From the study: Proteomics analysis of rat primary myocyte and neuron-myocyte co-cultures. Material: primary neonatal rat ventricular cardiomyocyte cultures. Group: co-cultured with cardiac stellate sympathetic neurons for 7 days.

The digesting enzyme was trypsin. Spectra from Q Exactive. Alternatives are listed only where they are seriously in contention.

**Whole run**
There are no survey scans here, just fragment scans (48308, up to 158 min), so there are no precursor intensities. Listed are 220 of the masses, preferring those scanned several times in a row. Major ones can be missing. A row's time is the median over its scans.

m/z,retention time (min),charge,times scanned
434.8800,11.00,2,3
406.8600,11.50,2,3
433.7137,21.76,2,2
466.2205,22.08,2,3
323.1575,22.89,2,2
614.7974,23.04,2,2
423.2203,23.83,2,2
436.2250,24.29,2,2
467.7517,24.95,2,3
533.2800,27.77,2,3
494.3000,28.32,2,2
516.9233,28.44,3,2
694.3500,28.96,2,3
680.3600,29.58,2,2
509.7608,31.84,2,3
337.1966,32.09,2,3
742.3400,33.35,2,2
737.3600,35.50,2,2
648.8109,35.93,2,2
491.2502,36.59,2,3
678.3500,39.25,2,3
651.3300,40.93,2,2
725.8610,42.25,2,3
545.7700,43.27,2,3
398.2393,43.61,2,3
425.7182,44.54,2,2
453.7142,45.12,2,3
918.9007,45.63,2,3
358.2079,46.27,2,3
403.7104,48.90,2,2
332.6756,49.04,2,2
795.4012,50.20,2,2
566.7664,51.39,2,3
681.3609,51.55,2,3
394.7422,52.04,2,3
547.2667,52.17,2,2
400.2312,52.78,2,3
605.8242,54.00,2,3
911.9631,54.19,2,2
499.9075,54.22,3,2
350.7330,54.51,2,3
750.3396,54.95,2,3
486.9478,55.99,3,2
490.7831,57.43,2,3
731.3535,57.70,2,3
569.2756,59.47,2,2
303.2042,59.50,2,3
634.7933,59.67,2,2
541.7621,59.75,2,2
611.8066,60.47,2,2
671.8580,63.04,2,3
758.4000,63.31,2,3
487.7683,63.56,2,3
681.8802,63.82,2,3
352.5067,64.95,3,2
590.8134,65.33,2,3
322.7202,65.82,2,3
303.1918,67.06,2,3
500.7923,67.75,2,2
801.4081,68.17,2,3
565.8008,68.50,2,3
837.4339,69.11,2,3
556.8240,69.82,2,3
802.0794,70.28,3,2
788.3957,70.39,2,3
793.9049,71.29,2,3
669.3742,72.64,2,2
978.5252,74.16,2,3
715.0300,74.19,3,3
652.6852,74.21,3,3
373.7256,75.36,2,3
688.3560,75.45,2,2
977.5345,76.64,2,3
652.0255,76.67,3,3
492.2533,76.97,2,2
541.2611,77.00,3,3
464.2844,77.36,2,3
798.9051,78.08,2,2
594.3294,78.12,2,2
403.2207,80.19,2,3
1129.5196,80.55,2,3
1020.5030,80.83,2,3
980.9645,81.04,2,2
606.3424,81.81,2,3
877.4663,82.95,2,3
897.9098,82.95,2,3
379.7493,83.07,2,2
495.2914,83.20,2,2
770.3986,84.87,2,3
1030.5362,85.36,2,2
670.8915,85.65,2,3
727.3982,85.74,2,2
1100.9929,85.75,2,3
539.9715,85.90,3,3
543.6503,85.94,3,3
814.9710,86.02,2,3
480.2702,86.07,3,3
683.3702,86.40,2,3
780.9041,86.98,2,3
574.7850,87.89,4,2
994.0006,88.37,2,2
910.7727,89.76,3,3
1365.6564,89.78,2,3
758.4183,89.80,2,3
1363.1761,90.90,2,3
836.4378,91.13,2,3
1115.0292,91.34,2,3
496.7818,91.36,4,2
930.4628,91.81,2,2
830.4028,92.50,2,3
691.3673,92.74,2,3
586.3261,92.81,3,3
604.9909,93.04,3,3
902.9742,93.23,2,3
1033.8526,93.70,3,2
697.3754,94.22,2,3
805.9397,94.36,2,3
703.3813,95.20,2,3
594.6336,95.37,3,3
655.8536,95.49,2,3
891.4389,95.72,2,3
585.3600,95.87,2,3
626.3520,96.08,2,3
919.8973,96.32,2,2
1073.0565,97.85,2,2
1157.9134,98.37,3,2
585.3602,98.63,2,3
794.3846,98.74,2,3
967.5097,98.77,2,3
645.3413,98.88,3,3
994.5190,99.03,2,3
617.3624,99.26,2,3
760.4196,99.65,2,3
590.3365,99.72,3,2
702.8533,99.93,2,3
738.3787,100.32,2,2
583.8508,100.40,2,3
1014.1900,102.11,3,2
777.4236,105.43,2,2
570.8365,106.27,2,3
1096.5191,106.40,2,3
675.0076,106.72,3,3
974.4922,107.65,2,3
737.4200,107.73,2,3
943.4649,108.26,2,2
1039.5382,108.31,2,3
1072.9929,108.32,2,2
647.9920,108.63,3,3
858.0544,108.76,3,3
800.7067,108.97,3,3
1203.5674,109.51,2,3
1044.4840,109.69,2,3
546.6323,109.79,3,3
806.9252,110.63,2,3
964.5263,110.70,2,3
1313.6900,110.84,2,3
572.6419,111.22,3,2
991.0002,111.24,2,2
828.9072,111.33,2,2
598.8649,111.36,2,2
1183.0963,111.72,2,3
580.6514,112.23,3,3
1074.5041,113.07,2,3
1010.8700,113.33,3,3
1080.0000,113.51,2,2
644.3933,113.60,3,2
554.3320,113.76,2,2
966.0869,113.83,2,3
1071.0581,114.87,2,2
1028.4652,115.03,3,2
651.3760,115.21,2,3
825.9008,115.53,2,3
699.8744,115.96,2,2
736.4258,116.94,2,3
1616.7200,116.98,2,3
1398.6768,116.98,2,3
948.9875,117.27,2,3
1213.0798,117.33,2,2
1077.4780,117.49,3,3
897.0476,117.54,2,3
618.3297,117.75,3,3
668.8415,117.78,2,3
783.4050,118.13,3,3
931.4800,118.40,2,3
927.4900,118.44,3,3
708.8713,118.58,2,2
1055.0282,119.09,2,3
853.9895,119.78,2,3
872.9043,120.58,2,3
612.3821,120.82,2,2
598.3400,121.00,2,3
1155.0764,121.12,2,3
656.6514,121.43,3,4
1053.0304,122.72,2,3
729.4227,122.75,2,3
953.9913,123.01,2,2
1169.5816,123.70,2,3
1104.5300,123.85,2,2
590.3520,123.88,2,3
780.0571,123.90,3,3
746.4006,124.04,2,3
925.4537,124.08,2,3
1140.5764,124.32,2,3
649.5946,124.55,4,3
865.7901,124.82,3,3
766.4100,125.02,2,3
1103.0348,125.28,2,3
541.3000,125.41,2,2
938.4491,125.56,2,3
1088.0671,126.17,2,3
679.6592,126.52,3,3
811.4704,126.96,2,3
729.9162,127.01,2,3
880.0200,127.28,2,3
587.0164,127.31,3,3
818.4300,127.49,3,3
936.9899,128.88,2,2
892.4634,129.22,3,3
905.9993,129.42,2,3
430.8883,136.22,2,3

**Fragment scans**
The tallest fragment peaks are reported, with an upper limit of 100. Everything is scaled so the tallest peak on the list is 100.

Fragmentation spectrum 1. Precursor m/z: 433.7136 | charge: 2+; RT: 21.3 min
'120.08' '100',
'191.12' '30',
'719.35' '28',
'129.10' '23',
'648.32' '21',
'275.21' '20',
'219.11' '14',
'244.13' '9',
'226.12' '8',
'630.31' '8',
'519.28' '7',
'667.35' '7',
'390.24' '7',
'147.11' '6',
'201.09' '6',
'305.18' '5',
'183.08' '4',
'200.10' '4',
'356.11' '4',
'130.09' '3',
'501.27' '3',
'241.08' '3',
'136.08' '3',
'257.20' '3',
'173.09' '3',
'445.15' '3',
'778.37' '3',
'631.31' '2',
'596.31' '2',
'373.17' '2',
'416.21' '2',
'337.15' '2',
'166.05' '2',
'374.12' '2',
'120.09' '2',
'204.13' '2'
Annotation:
y1 147.11
y2 275.21
y3 390.24
y4 519.28
y5 648.32
y6 719.35
b2 219.11
y1-H2O 129.10
y1-NH3 130.09
y2-H2O 257.20
y4-H2O 501.27
y5-H2O 630.31
a2 191.12
internal AE-CO 173.09
internal AE-H2O 183.08
internal AE 201.09
internal DK 244.13
internal EED-H2O 356.11
internal EDK 373.17
internal EED 374.12
Imm-F 120.08
ID: FAEEDKK (0.90)
Protein: Endoplasmic reticulum chaperone BiP (Hspa5, P06761)

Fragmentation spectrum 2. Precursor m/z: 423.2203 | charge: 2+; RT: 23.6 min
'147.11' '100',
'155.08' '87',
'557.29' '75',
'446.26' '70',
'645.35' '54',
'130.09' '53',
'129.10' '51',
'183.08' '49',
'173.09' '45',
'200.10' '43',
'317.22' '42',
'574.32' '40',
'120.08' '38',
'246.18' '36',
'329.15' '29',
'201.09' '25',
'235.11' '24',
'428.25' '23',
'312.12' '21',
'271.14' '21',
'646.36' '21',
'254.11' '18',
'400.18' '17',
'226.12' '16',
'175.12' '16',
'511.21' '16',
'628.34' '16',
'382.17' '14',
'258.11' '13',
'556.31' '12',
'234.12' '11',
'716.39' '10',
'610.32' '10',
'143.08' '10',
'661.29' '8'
Annotation:
y1 147.11
y2 246.18
y3 317.22
y4 446.26
y5 574.32
y6 645.35
y7 716.39
b2 201.09
b4 400.18
y1-H2O 129.10
y1-NH3 130.09
y4-H2O 428.25
y5-H2O 556.31
y5-NH3 557.29
y6-NH3 628.34
b2-H2O 183.08
b3-H2O 254.11
b4-H2O 382.17
b5-H2O 511.21
a2 173.09
internal AA 143.08
internal AQ 200.10
internal QE 258.11
internal AAQ 271.14
ID: EAAQEAVK (0.99)
Protein: Heterogeneous nuclear ribonucleoprotein Q (Syncrip, Q7TP47)

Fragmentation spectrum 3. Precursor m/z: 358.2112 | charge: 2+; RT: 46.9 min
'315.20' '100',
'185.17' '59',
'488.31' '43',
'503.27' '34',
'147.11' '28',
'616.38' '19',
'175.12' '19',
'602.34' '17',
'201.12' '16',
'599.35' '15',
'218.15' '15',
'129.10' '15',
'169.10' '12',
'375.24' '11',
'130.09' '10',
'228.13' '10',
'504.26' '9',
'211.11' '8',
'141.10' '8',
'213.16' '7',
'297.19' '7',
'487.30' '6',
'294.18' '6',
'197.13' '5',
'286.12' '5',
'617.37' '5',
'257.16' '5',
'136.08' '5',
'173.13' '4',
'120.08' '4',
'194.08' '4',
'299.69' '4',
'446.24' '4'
Annotation:
y1 147.11
y2 218.15
y3 315.20
y4 446.24
y5 503.27
y6 602.34
b2 213.16
y1-H2O 129.10
y1-NH3 130.09
y2-NH3 201.12
y3-H2O 297.19
a2 185.17
internal PA-CO 141.10
internal PA 169.10
internal GMP 286.12
ID: LVGMPAK (0.99)
Protein: Stress-70 protein, mitochondrial (Hspa9, P48721)

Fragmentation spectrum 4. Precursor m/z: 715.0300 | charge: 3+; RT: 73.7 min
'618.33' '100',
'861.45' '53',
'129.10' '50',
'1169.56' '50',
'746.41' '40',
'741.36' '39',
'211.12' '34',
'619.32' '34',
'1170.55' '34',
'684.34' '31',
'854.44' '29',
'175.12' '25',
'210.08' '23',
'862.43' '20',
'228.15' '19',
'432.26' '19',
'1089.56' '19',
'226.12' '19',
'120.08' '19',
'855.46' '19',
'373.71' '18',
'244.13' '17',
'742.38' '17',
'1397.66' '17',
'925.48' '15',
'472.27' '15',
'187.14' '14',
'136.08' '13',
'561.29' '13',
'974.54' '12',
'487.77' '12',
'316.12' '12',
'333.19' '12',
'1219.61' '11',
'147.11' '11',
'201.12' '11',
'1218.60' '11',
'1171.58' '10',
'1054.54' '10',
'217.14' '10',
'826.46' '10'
Annotation:
y1 175.12
y3 333.19
y4 432.26
y5 561.29
y6 618.33
y7 746.41
y7++ 373.71
y8 861.45
y9 974.54
y9++ 487.77
y10 1089.56
y11 1218.60
b2 228.15
b4 472.27
b6 684.34
b7 741.36
b8 854.44
b9 925.48
b10 1054.54
b11 1169.56
b13 1397.66
b2-NH3 211.12
a8 826.46
internal DK 244.13
internal AED 316.12
Imm-F 120.08
y11 iso1 1219.61
ID: ARPFPDGLAEDIDKGEVSAR (0.99)
Protein: Elongation factor 2 (Eef2, P05197)

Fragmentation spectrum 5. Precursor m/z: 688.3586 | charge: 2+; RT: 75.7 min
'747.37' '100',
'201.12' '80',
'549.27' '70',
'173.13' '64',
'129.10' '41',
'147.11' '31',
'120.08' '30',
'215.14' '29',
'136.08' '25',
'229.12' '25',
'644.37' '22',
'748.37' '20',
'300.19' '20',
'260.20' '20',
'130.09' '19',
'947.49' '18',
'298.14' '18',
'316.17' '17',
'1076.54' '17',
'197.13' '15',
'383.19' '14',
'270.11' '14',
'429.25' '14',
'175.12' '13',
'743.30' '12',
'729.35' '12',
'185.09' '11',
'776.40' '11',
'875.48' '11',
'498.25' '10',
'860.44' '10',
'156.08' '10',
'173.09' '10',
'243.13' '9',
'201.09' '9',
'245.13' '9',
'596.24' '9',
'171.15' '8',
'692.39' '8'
Annotation:
y1 147.11
y5 549.27
y7 747.37
y8 860.44
y9 947.49
y10 1076.54
b2 201.12
b3 300.19
y1-H2O 129.10
y1-NH3 130.09
y7-H2O 729.35
b5-H2O 498.25
a2 173.13
internal PS 185.09
internal VE 229.12
ID: SLVESIPTPSMSK (0.99)
Protein: inorganic diphosphatase (Ppa2, A6HVU8)

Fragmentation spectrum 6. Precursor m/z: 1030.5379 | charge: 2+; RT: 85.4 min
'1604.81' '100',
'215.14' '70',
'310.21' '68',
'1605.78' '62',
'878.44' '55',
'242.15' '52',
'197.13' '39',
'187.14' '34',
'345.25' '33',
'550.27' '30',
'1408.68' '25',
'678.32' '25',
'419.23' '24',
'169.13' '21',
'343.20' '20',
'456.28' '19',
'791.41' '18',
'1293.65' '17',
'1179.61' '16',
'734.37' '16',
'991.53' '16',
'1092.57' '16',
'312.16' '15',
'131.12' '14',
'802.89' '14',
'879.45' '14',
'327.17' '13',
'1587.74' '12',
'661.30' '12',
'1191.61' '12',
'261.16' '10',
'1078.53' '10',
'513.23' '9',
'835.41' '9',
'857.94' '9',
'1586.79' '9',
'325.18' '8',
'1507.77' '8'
Annotation:
y2 261.16
y4 419.23
y5 550.27
y6 678.32
y7 791.41
y8 878.44
y9 991.53
y10 1092.57
y11 1179.61
y12 1293.65
y13 1408.68
y14 1507.77
y15 1604.81
y15++ 802.89
b2 215.14
b4 456.28
y6-NH3 661.30
y15-H2O 1586.79
y15-NH3 1587.74
y16-H2O++ 857.94
b2-H2O 197.13
b3-H2O 310.21
a2 187.14
internal LQ 242.15
internal PVD 312.16
internal TLQ 343.20
internal PVDNS 513.23
ID: LTLQPVDNSTISLQMGTNK (0.99)
Protein: Calponin-3 (Cnn3, P37397)

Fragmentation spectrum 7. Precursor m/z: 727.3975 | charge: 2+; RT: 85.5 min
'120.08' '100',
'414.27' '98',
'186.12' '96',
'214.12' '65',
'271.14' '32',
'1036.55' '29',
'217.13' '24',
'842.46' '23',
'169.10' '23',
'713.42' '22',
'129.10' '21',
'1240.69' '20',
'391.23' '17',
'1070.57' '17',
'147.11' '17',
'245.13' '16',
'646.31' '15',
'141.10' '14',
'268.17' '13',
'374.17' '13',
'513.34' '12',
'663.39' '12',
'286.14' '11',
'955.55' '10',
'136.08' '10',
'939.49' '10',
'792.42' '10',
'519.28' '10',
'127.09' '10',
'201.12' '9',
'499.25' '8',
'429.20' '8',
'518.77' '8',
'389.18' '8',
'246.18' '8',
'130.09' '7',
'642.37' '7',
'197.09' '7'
Annotation:
y1 147.11
y2 246.18
y4 414.27
y5 513.34
y6 642.37
y7 713.42
y8 842.46
y9 955.55
y10 1070.57
y12 1240.69
b2 214.12
b3 271.14
b5 499.25
y1-H2O 129.10
y1-NH3 130.09
b2-NH3 197.09
a2 186.12
internal PA-CO 141.10
internal PA 169.10
internal VPA 268.17
internal GLD 286.14
internal DIEA 429.20
ID: NVGLDIEAEVPAVK (0.99)
Protein: T-complex protein 1 subunit theta (Cct8, D4ACB8)

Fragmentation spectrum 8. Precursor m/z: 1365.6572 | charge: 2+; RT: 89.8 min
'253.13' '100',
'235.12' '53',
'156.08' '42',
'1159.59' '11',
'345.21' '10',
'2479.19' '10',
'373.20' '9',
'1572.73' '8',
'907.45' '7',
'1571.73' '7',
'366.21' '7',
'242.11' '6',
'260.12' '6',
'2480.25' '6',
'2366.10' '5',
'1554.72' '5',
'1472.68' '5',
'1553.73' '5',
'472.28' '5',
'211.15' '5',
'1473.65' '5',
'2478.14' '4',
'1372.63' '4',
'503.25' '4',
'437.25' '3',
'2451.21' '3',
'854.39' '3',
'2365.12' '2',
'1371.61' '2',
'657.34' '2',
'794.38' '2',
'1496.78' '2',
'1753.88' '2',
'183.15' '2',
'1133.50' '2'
Annotation:
y1 156.08
y2 253.13
y3 366.21
y4 437.25
y6 657.34
y10 1159.59
y13 1496.78
y16 1753.88
b3 260.12
b4 373.20
b5 472.28
b12 1133.50
b14 1371.61
b15 1472.68
b16 1571.73
b23 2365.12
b24 2478.14
y2-H2O 235.12
b3-H2O 242.11
b16-H2O 1553.73
a4 345.21
internal PI-CO 183.15
internal PI 211.15
internal PIYE 503.25
b14 iso1 1372.63
b16 iso1 1572.73
ID: TTGIVMDSGDGVTHTVPIYEGYALPH (0.99)
Protein: Actin, cytoplasmic 2 (Actg1, P63259) (or a close relative)

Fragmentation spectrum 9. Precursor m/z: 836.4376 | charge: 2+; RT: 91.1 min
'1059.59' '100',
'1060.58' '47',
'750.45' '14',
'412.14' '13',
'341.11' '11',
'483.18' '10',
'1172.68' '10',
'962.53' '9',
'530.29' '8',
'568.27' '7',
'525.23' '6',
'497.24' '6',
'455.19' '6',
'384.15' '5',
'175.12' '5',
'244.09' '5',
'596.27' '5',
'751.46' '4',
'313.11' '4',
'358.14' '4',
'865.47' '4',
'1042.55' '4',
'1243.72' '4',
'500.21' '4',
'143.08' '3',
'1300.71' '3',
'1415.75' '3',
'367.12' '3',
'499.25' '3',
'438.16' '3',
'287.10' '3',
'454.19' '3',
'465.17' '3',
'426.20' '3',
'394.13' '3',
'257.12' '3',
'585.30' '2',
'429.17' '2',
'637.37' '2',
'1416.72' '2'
Annotation:
y1 175.12
y5 637.37
y6 750.45
y7 865.47
y8 962.53
y9 1059.59
y9++ 530.29
y10 1172.68
y11 1243.72
y12 1300.71
y13 1415.75
b2 143.08
b3 257.12
b5 429.17
b6 500.21
y9-NH3 1042.55
b5-NH3 412.14
b6-NH3 483.18
b7-NH3 596.27
internal N[+0.9840]GA 244.09
internal NN[+0.9840]G 287.10
internal ANN[+0.9840]G 358.14
ID: AANN[+0.9840]GALPPDLSYIVR (0.95)
Protein: Cytochrome c-1 (Cyc1, D3ZFQ8)

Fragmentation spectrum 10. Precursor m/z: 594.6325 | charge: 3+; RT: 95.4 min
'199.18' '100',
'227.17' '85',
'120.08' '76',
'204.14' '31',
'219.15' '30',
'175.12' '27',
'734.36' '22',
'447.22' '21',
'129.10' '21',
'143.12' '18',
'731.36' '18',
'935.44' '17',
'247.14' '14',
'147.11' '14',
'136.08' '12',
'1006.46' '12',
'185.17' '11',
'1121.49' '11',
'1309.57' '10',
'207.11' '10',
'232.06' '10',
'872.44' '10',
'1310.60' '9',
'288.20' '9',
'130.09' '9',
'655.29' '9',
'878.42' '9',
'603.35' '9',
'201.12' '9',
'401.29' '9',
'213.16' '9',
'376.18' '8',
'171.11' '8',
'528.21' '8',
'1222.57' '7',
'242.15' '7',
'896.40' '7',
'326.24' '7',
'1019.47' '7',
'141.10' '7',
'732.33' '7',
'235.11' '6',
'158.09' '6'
Annotation:
y1 147.11
y2 204.14
y4 376.18
y5 447.22
y7 731.36
y8 878.42
y9 935.44
y10 1006.46
y11 1121.49
y12 1222.57
y13 1309.57
y13++ 655.29
b2 227.17
b3 326.24
y1-H2O 129.10
y1-NH3 130.09
a2 199.18
internal LV-CO 185.17
internal FS-CO 207.11
internal LV 213.16
internal VF-CO 219.15
internal FS 235.11
internal VF 247.14
Imm-F 120.08
ID: LLVFSTDAGFHFAGDGK (0.99)
Protein: Integrin beta-1 (Itgb1, P49134)

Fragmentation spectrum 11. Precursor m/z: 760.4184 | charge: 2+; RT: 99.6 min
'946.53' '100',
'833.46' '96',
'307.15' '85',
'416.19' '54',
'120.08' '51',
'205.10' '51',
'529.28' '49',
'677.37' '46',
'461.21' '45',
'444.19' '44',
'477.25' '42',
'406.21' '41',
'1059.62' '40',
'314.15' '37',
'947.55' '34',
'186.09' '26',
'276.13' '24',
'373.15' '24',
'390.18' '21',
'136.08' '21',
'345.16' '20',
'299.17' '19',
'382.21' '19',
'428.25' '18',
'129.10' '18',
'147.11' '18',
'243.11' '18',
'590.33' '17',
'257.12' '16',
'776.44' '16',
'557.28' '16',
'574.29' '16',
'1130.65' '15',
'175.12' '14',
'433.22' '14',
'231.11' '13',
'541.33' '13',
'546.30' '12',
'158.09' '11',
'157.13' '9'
Annotation:
y1 147.11
y2 307.15
y3 406.21
y4 477.25
y5 590.33
y6 677.37
y7 776.44
y8 833.46
y9 946.53
y10 1059.62
y11 1130.65
b2 205.10
b3 276.13
b4 390.18
b5 461.21
b6 574.29
y1-H2O 129.10
b4-NH3 373.15
b5-NH3 444.19
b6-NH3 557.28
a5 433.22
a6 546.30
internal AN-CO 158.09
internal AN 186.09
internal GAN 243.11
internal ANA 257.12
internal NAI 299.17
internal GANA 314.15
Imm-F 120.08
ID: FGANAILGVSLAVC[+57.0215]K (0.99)
Protein: Alpha-enolase (Eno1, P04764) (or a close relative)

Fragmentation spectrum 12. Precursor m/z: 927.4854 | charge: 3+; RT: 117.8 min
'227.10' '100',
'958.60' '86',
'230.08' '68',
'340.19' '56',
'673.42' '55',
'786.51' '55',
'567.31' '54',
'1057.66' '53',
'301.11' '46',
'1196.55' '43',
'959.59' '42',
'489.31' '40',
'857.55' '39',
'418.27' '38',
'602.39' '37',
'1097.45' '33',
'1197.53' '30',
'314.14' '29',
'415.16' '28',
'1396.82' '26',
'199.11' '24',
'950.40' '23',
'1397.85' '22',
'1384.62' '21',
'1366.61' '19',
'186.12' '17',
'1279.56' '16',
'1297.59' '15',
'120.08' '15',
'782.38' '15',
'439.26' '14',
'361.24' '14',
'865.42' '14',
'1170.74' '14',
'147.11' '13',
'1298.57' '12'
Annotation:
y1 147.11
y3 361.24
y4 418.27
y5 489.31
y6 602.39
y7 673.42
y8 786.51
y9 857.55
y10 958.60
y11 1057.66
y12 1170.74
y14 1396.82
b2 230.08
b3 301.11
b4 415.16
b9 950.40
b10 1097.45
b11 1196.55
b12 1297.59
b13 1384.62
b12-H2O 1279.56
b13-H2O 1366.61
internal PE-CO 199.11
internal PE 227.10
internal SPE 314.14
internal PEI 340.19
Imm-F 120.08
ID: NDANPETHAFVTSPEIVTALAIAGTLK (0.99)
Protein: Aconitate hydratase, mitochondrial (Aco2, Q9ER34)

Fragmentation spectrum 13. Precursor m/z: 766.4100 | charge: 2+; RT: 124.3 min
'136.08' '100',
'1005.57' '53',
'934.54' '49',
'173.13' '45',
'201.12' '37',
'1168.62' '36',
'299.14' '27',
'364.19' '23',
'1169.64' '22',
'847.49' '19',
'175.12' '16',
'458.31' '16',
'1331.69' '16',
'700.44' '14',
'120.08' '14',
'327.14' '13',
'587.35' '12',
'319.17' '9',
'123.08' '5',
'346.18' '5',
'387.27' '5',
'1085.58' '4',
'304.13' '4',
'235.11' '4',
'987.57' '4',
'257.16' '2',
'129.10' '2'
Annotation:
y1 175.12
y3 387.27
y4 458.31
y5 587.35
y6 700.44
y7 847.49
y8 934.54
y9 1005.57
y10 1168.62
y11 1331.69
b2 201.12
b3 364.19
y2-NH3 257.16
y9-H2O 987.57
b3-H2O 346.18
a2 173.13
internal YA 235.11
Imm-F 120.08
Imm-Y 136.08
ID: SLYYASFLEALVR (0.99)
Protein: Eukaryotic translation initiation factor 3 subunit J (Eif3j, A0JPM9)

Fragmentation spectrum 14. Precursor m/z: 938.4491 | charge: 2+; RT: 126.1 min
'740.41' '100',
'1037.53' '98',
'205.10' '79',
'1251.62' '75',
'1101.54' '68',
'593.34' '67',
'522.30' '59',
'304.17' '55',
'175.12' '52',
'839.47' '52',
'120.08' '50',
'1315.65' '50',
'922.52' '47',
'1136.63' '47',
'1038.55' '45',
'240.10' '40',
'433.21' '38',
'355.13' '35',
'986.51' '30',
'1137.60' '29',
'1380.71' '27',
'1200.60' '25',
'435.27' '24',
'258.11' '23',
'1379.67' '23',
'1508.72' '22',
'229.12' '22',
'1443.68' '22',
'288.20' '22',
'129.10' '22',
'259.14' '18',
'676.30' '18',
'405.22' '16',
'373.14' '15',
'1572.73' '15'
Annotation:
y1 175.12
y2 288.20
y3 435.27
y4 522.30
y5 593.34
y6 740.41
y7 839.47
y8 986.51
y9 1101.54
y10 1200.60
y11 1315.65
y12 1443.68
y13 1572.73
b2 205.10
b3 304.17
b4 433.21
b6 676.30
y11-CH4SO 1251.62
y13-CH4SO 1508.72
internal VE 229.12
internal EQ-H2O 240.10
internal EQ 258.11
internal EQD 373.14
Imm-F 120.08
ID: FGVEQDVDM[+15.9949]VFASFIR (0.99)
Protein: Pyruvate kinase PKM (Pkm, P11980)

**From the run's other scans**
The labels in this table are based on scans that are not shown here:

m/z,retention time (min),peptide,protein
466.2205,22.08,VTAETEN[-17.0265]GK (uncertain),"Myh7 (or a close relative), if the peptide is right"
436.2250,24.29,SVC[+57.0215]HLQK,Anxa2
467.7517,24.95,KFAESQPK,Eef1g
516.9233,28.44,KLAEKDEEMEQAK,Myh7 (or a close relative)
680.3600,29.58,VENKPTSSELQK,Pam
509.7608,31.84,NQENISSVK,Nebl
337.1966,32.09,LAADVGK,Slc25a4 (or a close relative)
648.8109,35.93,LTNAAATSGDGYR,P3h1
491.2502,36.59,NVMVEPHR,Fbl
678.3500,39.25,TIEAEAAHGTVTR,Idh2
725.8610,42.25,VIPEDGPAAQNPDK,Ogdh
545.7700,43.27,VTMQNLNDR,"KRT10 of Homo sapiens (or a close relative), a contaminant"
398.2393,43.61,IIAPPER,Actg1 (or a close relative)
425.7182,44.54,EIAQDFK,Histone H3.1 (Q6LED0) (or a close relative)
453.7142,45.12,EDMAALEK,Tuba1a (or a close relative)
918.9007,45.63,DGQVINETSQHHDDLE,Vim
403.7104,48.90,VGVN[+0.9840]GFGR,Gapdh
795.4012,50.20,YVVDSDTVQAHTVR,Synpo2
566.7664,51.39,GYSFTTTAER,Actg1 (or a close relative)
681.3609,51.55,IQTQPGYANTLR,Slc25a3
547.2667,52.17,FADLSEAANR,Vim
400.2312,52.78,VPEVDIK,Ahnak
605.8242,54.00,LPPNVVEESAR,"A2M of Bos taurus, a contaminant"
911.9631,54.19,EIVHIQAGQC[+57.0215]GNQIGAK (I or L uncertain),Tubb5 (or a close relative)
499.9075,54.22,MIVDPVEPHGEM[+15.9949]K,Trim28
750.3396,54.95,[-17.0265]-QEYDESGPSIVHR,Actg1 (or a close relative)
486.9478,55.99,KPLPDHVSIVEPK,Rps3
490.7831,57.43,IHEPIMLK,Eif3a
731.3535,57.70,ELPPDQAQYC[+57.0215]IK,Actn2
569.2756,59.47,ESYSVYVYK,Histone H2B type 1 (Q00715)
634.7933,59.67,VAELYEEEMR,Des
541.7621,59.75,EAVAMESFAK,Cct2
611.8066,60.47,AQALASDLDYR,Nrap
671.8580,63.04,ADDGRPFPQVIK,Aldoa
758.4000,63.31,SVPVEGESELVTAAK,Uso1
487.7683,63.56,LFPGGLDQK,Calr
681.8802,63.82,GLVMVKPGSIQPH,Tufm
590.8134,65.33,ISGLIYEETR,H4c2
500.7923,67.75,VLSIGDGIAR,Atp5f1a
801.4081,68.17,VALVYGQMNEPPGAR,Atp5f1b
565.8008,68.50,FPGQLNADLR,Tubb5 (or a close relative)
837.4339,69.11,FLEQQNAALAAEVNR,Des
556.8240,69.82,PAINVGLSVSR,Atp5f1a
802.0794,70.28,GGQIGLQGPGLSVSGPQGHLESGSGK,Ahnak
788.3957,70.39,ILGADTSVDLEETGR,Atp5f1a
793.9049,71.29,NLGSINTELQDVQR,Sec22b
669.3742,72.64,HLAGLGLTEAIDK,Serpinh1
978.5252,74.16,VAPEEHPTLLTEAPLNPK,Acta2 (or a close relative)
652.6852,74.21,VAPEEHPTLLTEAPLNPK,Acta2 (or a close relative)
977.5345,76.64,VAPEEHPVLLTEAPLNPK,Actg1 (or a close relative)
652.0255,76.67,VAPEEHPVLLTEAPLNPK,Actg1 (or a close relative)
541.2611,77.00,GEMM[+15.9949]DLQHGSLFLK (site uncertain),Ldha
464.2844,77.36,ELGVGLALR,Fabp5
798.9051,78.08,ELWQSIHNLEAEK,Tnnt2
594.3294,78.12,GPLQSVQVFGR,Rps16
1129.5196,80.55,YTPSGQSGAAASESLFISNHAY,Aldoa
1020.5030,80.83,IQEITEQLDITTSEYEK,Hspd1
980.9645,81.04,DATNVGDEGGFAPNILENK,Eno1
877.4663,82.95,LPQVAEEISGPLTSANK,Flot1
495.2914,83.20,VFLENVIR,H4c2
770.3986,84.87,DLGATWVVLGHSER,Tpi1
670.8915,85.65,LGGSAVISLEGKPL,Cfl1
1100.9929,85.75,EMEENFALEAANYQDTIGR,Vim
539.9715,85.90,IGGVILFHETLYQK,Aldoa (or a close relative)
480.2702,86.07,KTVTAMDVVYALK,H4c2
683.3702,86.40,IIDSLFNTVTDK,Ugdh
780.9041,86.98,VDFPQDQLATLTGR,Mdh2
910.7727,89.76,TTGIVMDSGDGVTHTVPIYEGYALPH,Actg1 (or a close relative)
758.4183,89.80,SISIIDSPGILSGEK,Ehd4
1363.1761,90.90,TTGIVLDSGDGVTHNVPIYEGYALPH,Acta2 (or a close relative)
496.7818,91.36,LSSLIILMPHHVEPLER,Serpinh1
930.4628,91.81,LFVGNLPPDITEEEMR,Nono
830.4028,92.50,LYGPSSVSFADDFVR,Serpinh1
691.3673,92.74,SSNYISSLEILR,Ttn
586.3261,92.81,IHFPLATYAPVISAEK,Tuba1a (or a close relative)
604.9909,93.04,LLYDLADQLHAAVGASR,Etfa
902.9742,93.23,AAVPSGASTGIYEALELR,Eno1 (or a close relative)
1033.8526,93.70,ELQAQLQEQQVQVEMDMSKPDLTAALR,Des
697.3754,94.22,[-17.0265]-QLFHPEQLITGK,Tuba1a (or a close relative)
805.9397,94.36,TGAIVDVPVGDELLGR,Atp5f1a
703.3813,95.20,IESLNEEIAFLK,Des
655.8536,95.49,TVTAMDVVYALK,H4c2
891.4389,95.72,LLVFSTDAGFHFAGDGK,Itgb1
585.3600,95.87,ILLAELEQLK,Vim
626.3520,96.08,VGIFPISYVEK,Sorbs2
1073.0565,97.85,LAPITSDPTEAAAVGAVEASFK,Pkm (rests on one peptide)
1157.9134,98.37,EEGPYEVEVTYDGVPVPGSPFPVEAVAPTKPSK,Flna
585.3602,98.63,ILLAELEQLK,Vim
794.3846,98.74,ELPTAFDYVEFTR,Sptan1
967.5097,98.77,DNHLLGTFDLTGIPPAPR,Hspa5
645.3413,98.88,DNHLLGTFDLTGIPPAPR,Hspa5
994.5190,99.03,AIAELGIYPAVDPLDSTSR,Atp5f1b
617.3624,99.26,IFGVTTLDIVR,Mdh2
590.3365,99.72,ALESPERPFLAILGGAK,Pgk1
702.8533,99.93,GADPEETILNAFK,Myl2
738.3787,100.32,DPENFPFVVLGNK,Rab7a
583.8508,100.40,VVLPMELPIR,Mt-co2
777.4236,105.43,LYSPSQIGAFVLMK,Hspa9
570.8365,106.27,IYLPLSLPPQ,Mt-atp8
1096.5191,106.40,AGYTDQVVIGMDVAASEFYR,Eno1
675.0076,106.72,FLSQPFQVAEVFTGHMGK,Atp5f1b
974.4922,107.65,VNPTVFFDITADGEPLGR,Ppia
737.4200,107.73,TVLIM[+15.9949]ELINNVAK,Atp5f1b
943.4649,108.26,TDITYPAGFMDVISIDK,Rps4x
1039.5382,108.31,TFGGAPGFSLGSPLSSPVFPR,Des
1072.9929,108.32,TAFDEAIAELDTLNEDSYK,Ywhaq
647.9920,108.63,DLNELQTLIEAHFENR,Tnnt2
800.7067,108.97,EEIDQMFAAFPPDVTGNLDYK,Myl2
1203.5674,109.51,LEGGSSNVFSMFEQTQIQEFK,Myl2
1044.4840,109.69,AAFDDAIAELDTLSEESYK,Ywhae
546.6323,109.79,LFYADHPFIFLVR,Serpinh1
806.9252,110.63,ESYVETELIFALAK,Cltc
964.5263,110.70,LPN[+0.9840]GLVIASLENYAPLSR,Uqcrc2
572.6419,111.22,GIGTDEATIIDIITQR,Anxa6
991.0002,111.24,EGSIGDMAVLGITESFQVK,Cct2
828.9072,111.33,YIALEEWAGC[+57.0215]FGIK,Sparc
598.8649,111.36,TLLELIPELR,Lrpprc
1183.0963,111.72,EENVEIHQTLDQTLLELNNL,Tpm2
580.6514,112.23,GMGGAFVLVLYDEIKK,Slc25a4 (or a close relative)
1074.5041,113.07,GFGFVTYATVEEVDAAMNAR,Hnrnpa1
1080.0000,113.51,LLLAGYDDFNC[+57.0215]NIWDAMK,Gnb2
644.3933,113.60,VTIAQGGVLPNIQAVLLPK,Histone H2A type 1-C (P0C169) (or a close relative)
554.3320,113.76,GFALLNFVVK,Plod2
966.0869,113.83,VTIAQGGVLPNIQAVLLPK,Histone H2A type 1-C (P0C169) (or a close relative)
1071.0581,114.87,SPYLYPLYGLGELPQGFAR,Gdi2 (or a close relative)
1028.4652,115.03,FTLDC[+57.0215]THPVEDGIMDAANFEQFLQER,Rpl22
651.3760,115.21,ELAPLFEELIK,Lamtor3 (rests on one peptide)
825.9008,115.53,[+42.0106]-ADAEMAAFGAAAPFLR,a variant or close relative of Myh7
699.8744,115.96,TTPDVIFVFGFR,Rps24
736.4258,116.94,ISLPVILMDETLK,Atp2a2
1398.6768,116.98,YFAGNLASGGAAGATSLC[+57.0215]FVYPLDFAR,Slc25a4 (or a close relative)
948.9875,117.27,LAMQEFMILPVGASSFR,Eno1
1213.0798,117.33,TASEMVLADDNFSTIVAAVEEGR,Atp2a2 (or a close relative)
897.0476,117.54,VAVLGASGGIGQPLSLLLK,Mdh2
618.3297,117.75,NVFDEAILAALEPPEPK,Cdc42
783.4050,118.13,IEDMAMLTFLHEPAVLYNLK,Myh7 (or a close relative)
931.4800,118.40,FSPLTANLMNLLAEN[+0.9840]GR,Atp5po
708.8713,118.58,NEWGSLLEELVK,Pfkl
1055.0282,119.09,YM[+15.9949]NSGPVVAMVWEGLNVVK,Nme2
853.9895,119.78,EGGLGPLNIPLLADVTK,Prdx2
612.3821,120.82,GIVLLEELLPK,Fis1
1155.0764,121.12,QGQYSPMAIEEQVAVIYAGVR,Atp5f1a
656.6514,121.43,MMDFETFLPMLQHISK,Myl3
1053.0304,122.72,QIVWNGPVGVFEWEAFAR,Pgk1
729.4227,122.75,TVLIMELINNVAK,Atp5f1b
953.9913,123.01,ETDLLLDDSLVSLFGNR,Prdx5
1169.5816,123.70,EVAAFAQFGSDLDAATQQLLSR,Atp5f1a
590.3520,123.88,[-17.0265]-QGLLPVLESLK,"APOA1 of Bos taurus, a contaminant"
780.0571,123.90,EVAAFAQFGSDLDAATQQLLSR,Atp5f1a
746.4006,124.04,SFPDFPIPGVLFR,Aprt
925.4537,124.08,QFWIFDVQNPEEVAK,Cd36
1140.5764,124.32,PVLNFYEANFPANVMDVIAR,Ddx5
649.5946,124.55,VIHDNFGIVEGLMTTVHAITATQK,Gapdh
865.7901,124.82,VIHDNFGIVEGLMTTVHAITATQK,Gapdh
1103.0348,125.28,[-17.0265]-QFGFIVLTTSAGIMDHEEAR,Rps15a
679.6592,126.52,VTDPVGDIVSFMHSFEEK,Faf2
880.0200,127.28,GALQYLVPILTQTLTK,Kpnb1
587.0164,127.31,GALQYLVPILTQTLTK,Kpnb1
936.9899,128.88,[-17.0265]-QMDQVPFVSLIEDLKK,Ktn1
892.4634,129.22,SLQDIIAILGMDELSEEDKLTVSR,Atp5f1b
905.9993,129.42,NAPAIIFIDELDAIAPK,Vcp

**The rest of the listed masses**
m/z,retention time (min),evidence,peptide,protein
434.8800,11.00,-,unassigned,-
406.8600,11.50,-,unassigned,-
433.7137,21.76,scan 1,FAEEDKK,Hspa5
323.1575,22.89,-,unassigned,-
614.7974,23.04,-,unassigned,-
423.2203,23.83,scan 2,EAAQEAVK,Syncrip
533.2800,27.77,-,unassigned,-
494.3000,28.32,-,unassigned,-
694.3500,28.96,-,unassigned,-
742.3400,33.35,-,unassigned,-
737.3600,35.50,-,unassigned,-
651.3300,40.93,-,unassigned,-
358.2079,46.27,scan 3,LVGMPAK,Hspa9
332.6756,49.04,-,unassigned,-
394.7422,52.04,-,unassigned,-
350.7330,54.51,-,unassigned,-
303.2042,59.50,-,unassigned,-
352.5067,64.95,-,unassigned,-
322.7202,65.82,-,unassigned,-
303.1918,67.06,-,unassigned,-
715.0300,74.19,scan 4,ARPFPDGLAEDIDKGEVSAR,Eef2
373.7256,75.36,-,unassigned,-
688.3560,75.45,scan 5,SLVESIPTPSMSK,Ppa2
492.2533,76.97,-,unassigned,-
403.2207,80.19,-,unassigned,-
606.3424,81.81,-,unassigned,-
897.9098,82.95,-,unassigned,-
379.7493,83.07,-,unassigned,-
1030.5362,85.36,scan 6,LTLQPVDNSTISLQMGTNK,Cnn3
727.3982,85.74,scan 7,NVGLDIEAEVPAVK,Cct8
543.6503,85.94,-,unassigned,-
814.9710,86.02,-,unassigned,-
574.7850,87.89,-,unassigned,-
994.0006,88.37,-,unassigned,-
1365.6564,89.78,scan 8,TTGIVMDSGDGVTHTVPIYEGYALPH,Actg1 (or a close relative)
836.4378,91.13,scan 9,AANN[+0.9840]GALPPDLSYIVR,Cyc1
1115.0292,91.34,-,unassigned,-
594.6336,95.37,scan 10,LLVFSTDAGFHFAGDGK,Itgb1
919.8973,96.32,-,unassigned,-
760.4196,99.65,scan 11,FGANAILGVSLAVC[+57.0215]K,Eno1 (or a close relative)
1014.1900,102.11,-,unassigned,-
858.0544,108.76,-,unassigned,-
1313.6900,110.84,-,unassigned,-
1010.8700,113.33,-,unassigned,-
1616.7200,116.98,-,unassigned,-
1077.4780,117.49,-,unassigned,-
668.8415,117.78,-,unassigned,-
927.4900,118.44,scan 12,NDANPETHAFVTSPEIVTALAIAGTLK,Aco2
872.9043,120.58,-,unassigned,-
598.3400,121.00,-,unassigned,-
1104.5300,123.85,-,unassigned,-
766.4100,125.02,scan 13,SLYYASFLEALVR,Eif3j
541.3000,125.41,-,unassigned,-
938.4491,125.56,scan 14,FGVEQDVDM[+15.9949]VFASFIR,Pkm
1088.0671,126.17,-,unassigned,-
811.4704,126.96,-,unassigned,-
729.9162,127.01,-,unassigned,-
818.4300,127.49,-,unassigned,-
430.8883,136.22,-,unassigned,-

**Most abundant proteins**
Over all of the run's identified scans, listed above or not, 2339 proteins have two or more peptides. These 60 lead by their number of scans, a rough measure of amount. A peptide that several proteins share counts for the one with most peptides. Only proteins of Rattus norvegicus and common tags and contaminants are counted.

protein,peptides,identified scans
"Titin (Ttn, A0A8I5ZUN3)",480,511
"Myosin-7 (Myh7, P02564)",157,360
"Actin, cytoplasmic 2 (Actg1, P63259)",44,213
"AHNAK nucleoprotein (Ahnak, A0ABK0LFP9)",150,187
"Filamin A (Flna, A0A8I5ZV49)",121,182
"Vimentin (Vim, P31000)",45,141
"Plectin (Plec, P30427)",122,133
"Myosin-9 (Myh9, Q62812)",94,129
"Spectrin alpha chain, non-erythrocytic 1 (Sptan1, P16086)",99,123
"Spectrin beta chain (Sptbn1, A6JQC5)",92,122
"ATP synthase F(1) complex catalytic subunit beta, mitochondrial (Atp5f1b, P10719)",40,120
"Cytoplasmic dynein 1 heavy chain 1 (Dync1h1, P38650)",102,117
"Serpin H1 (Serpinh1, P29457)",38,114
"Fibronectin (Fn1, P04937)",78,109
"Talin 1 (Tln1, G3V852)",89,108
"ATP synthase F(1) complex subunit alpha, mitochondrial (Atp5f1a, P15999)",45,107
"Actin, aortic smooth muscle (Acta2, P62738) (or a close relative)",22,104
"Alpha-actinin-4 (Actn4, Q9QXQ0)",55,100
"Pyruvate kinase PKM (Pkm, P11980)",48,97
"Clathrin heavy chain 1 (Cltc, P11442)",67,96
"Endoplasmic reticulum chaperone BiP (Hspa5, P06761)",43,96
"60 kDa heat shock protein, mitochondrial (Hspd1, P63039)",39,85
"Aconitate hydratase, mitochondrial (Aco2, Q9ER34)",39,84
"Endoplasmin (Hsp90b1, Q66HD0)",42,82
"Alpha-enolase (Eno1, P04764)",26,82
"Basement membrane-specific heparan sulfate proteoglycan core protein (Hspg2, A0A8I6A2S5)",69,81
"Thrombospondin-1 (Thbs1, A0A0G2JV24)",54,81
"Tubulin beta-5 chain (Tubb5, P69897)",31,81
"Filamin-C (Flnc, D3ZHA0)",70,78
"Heat shock cognate 71 kDa protein (Hspa8, P63018)",39,78
"Heat shock protein HSP 90-beta (Hsp90ab1, P34058)",43,76
"Protein disulfide-isomerase A3 (Pdia3, P11598)",38,76
"Elongation factor 2 (Eef2, P05197)",47,75
"Tubulin alpha-1A chain (Tuba1a, P68370) (or a close relative)",32,75
"ADP/ATP translocase 1 (Slc25a4, Q05962)",25,72
"Vinculin (Vcl, P85972)",55,71
"Sarcoplasmic/endoplasmic reticulum calcium ATPase 2 (Atp2a2, P11507)",44,71
"Cation-independent mannose-6-phosphate receptor (Igf2r, G3V824)",60,70
"Transitional endoplasmic reticulum ATPase (Vcp, P46462)",47,70
"Ribosome-binding protein 1 (Rrbp1, F1M853)",55,69
"Protein disulfide-isomerase (P4hb, P04785)",35,69
"Desmin (Des, P48675)",32,69
"Alpha-2-macroglobulin (A2M, Q7SIH1, Bos taurus), a common contaminant",55,68
"Myosin-binding protein C, cardiac-type (Mybpc3, P56741)",52,68
"Moesin (Msn, O35763)",49,67
"Fructose-bisphosphate aldolase A (Aldoa, P05065)",31,65
"Glyceraldehyde-3-phosphate dehydrogenase (Gapdh, P04797)",27,65
"Albumin (ALB, P02769, Bos taurus), a common contaminant",44,63
"Annexin A6 (Anxa6, P48037)",41,63
"Elongation factor 1-alpha 1 (Eef1a1, P62630)",26,63
"L-lactate dehydrogenase A chain (Ldha, P04642)",30,62
"IQ motif containing GTPase activating protein 1 (Iqgap1, A0A8I6AJK7)",50,60
"Myosin-6 (Myh6, P02563)",37,60
"Calreticulin (Calr, P18418)",30,60
"Prelamin-A/C (Lmna, P48679)",43,59
"Stress-70 protein, mitochondrial (Hspa9, P48721)",34,59
"Collagen alpha-1(I) chain (Col1a1, P02454)",39,58
"Sodium/potassium-transporting ATPase subunit alpha-1 (Atp1a1, P06685)",38,58
"Filamin B (Flnb, A0A0G2JXT8)",51,57
"Procollagen-lysine,2-oxoglutarate 5-dioxygenase 2 (Plod2, Q811A3)",37,57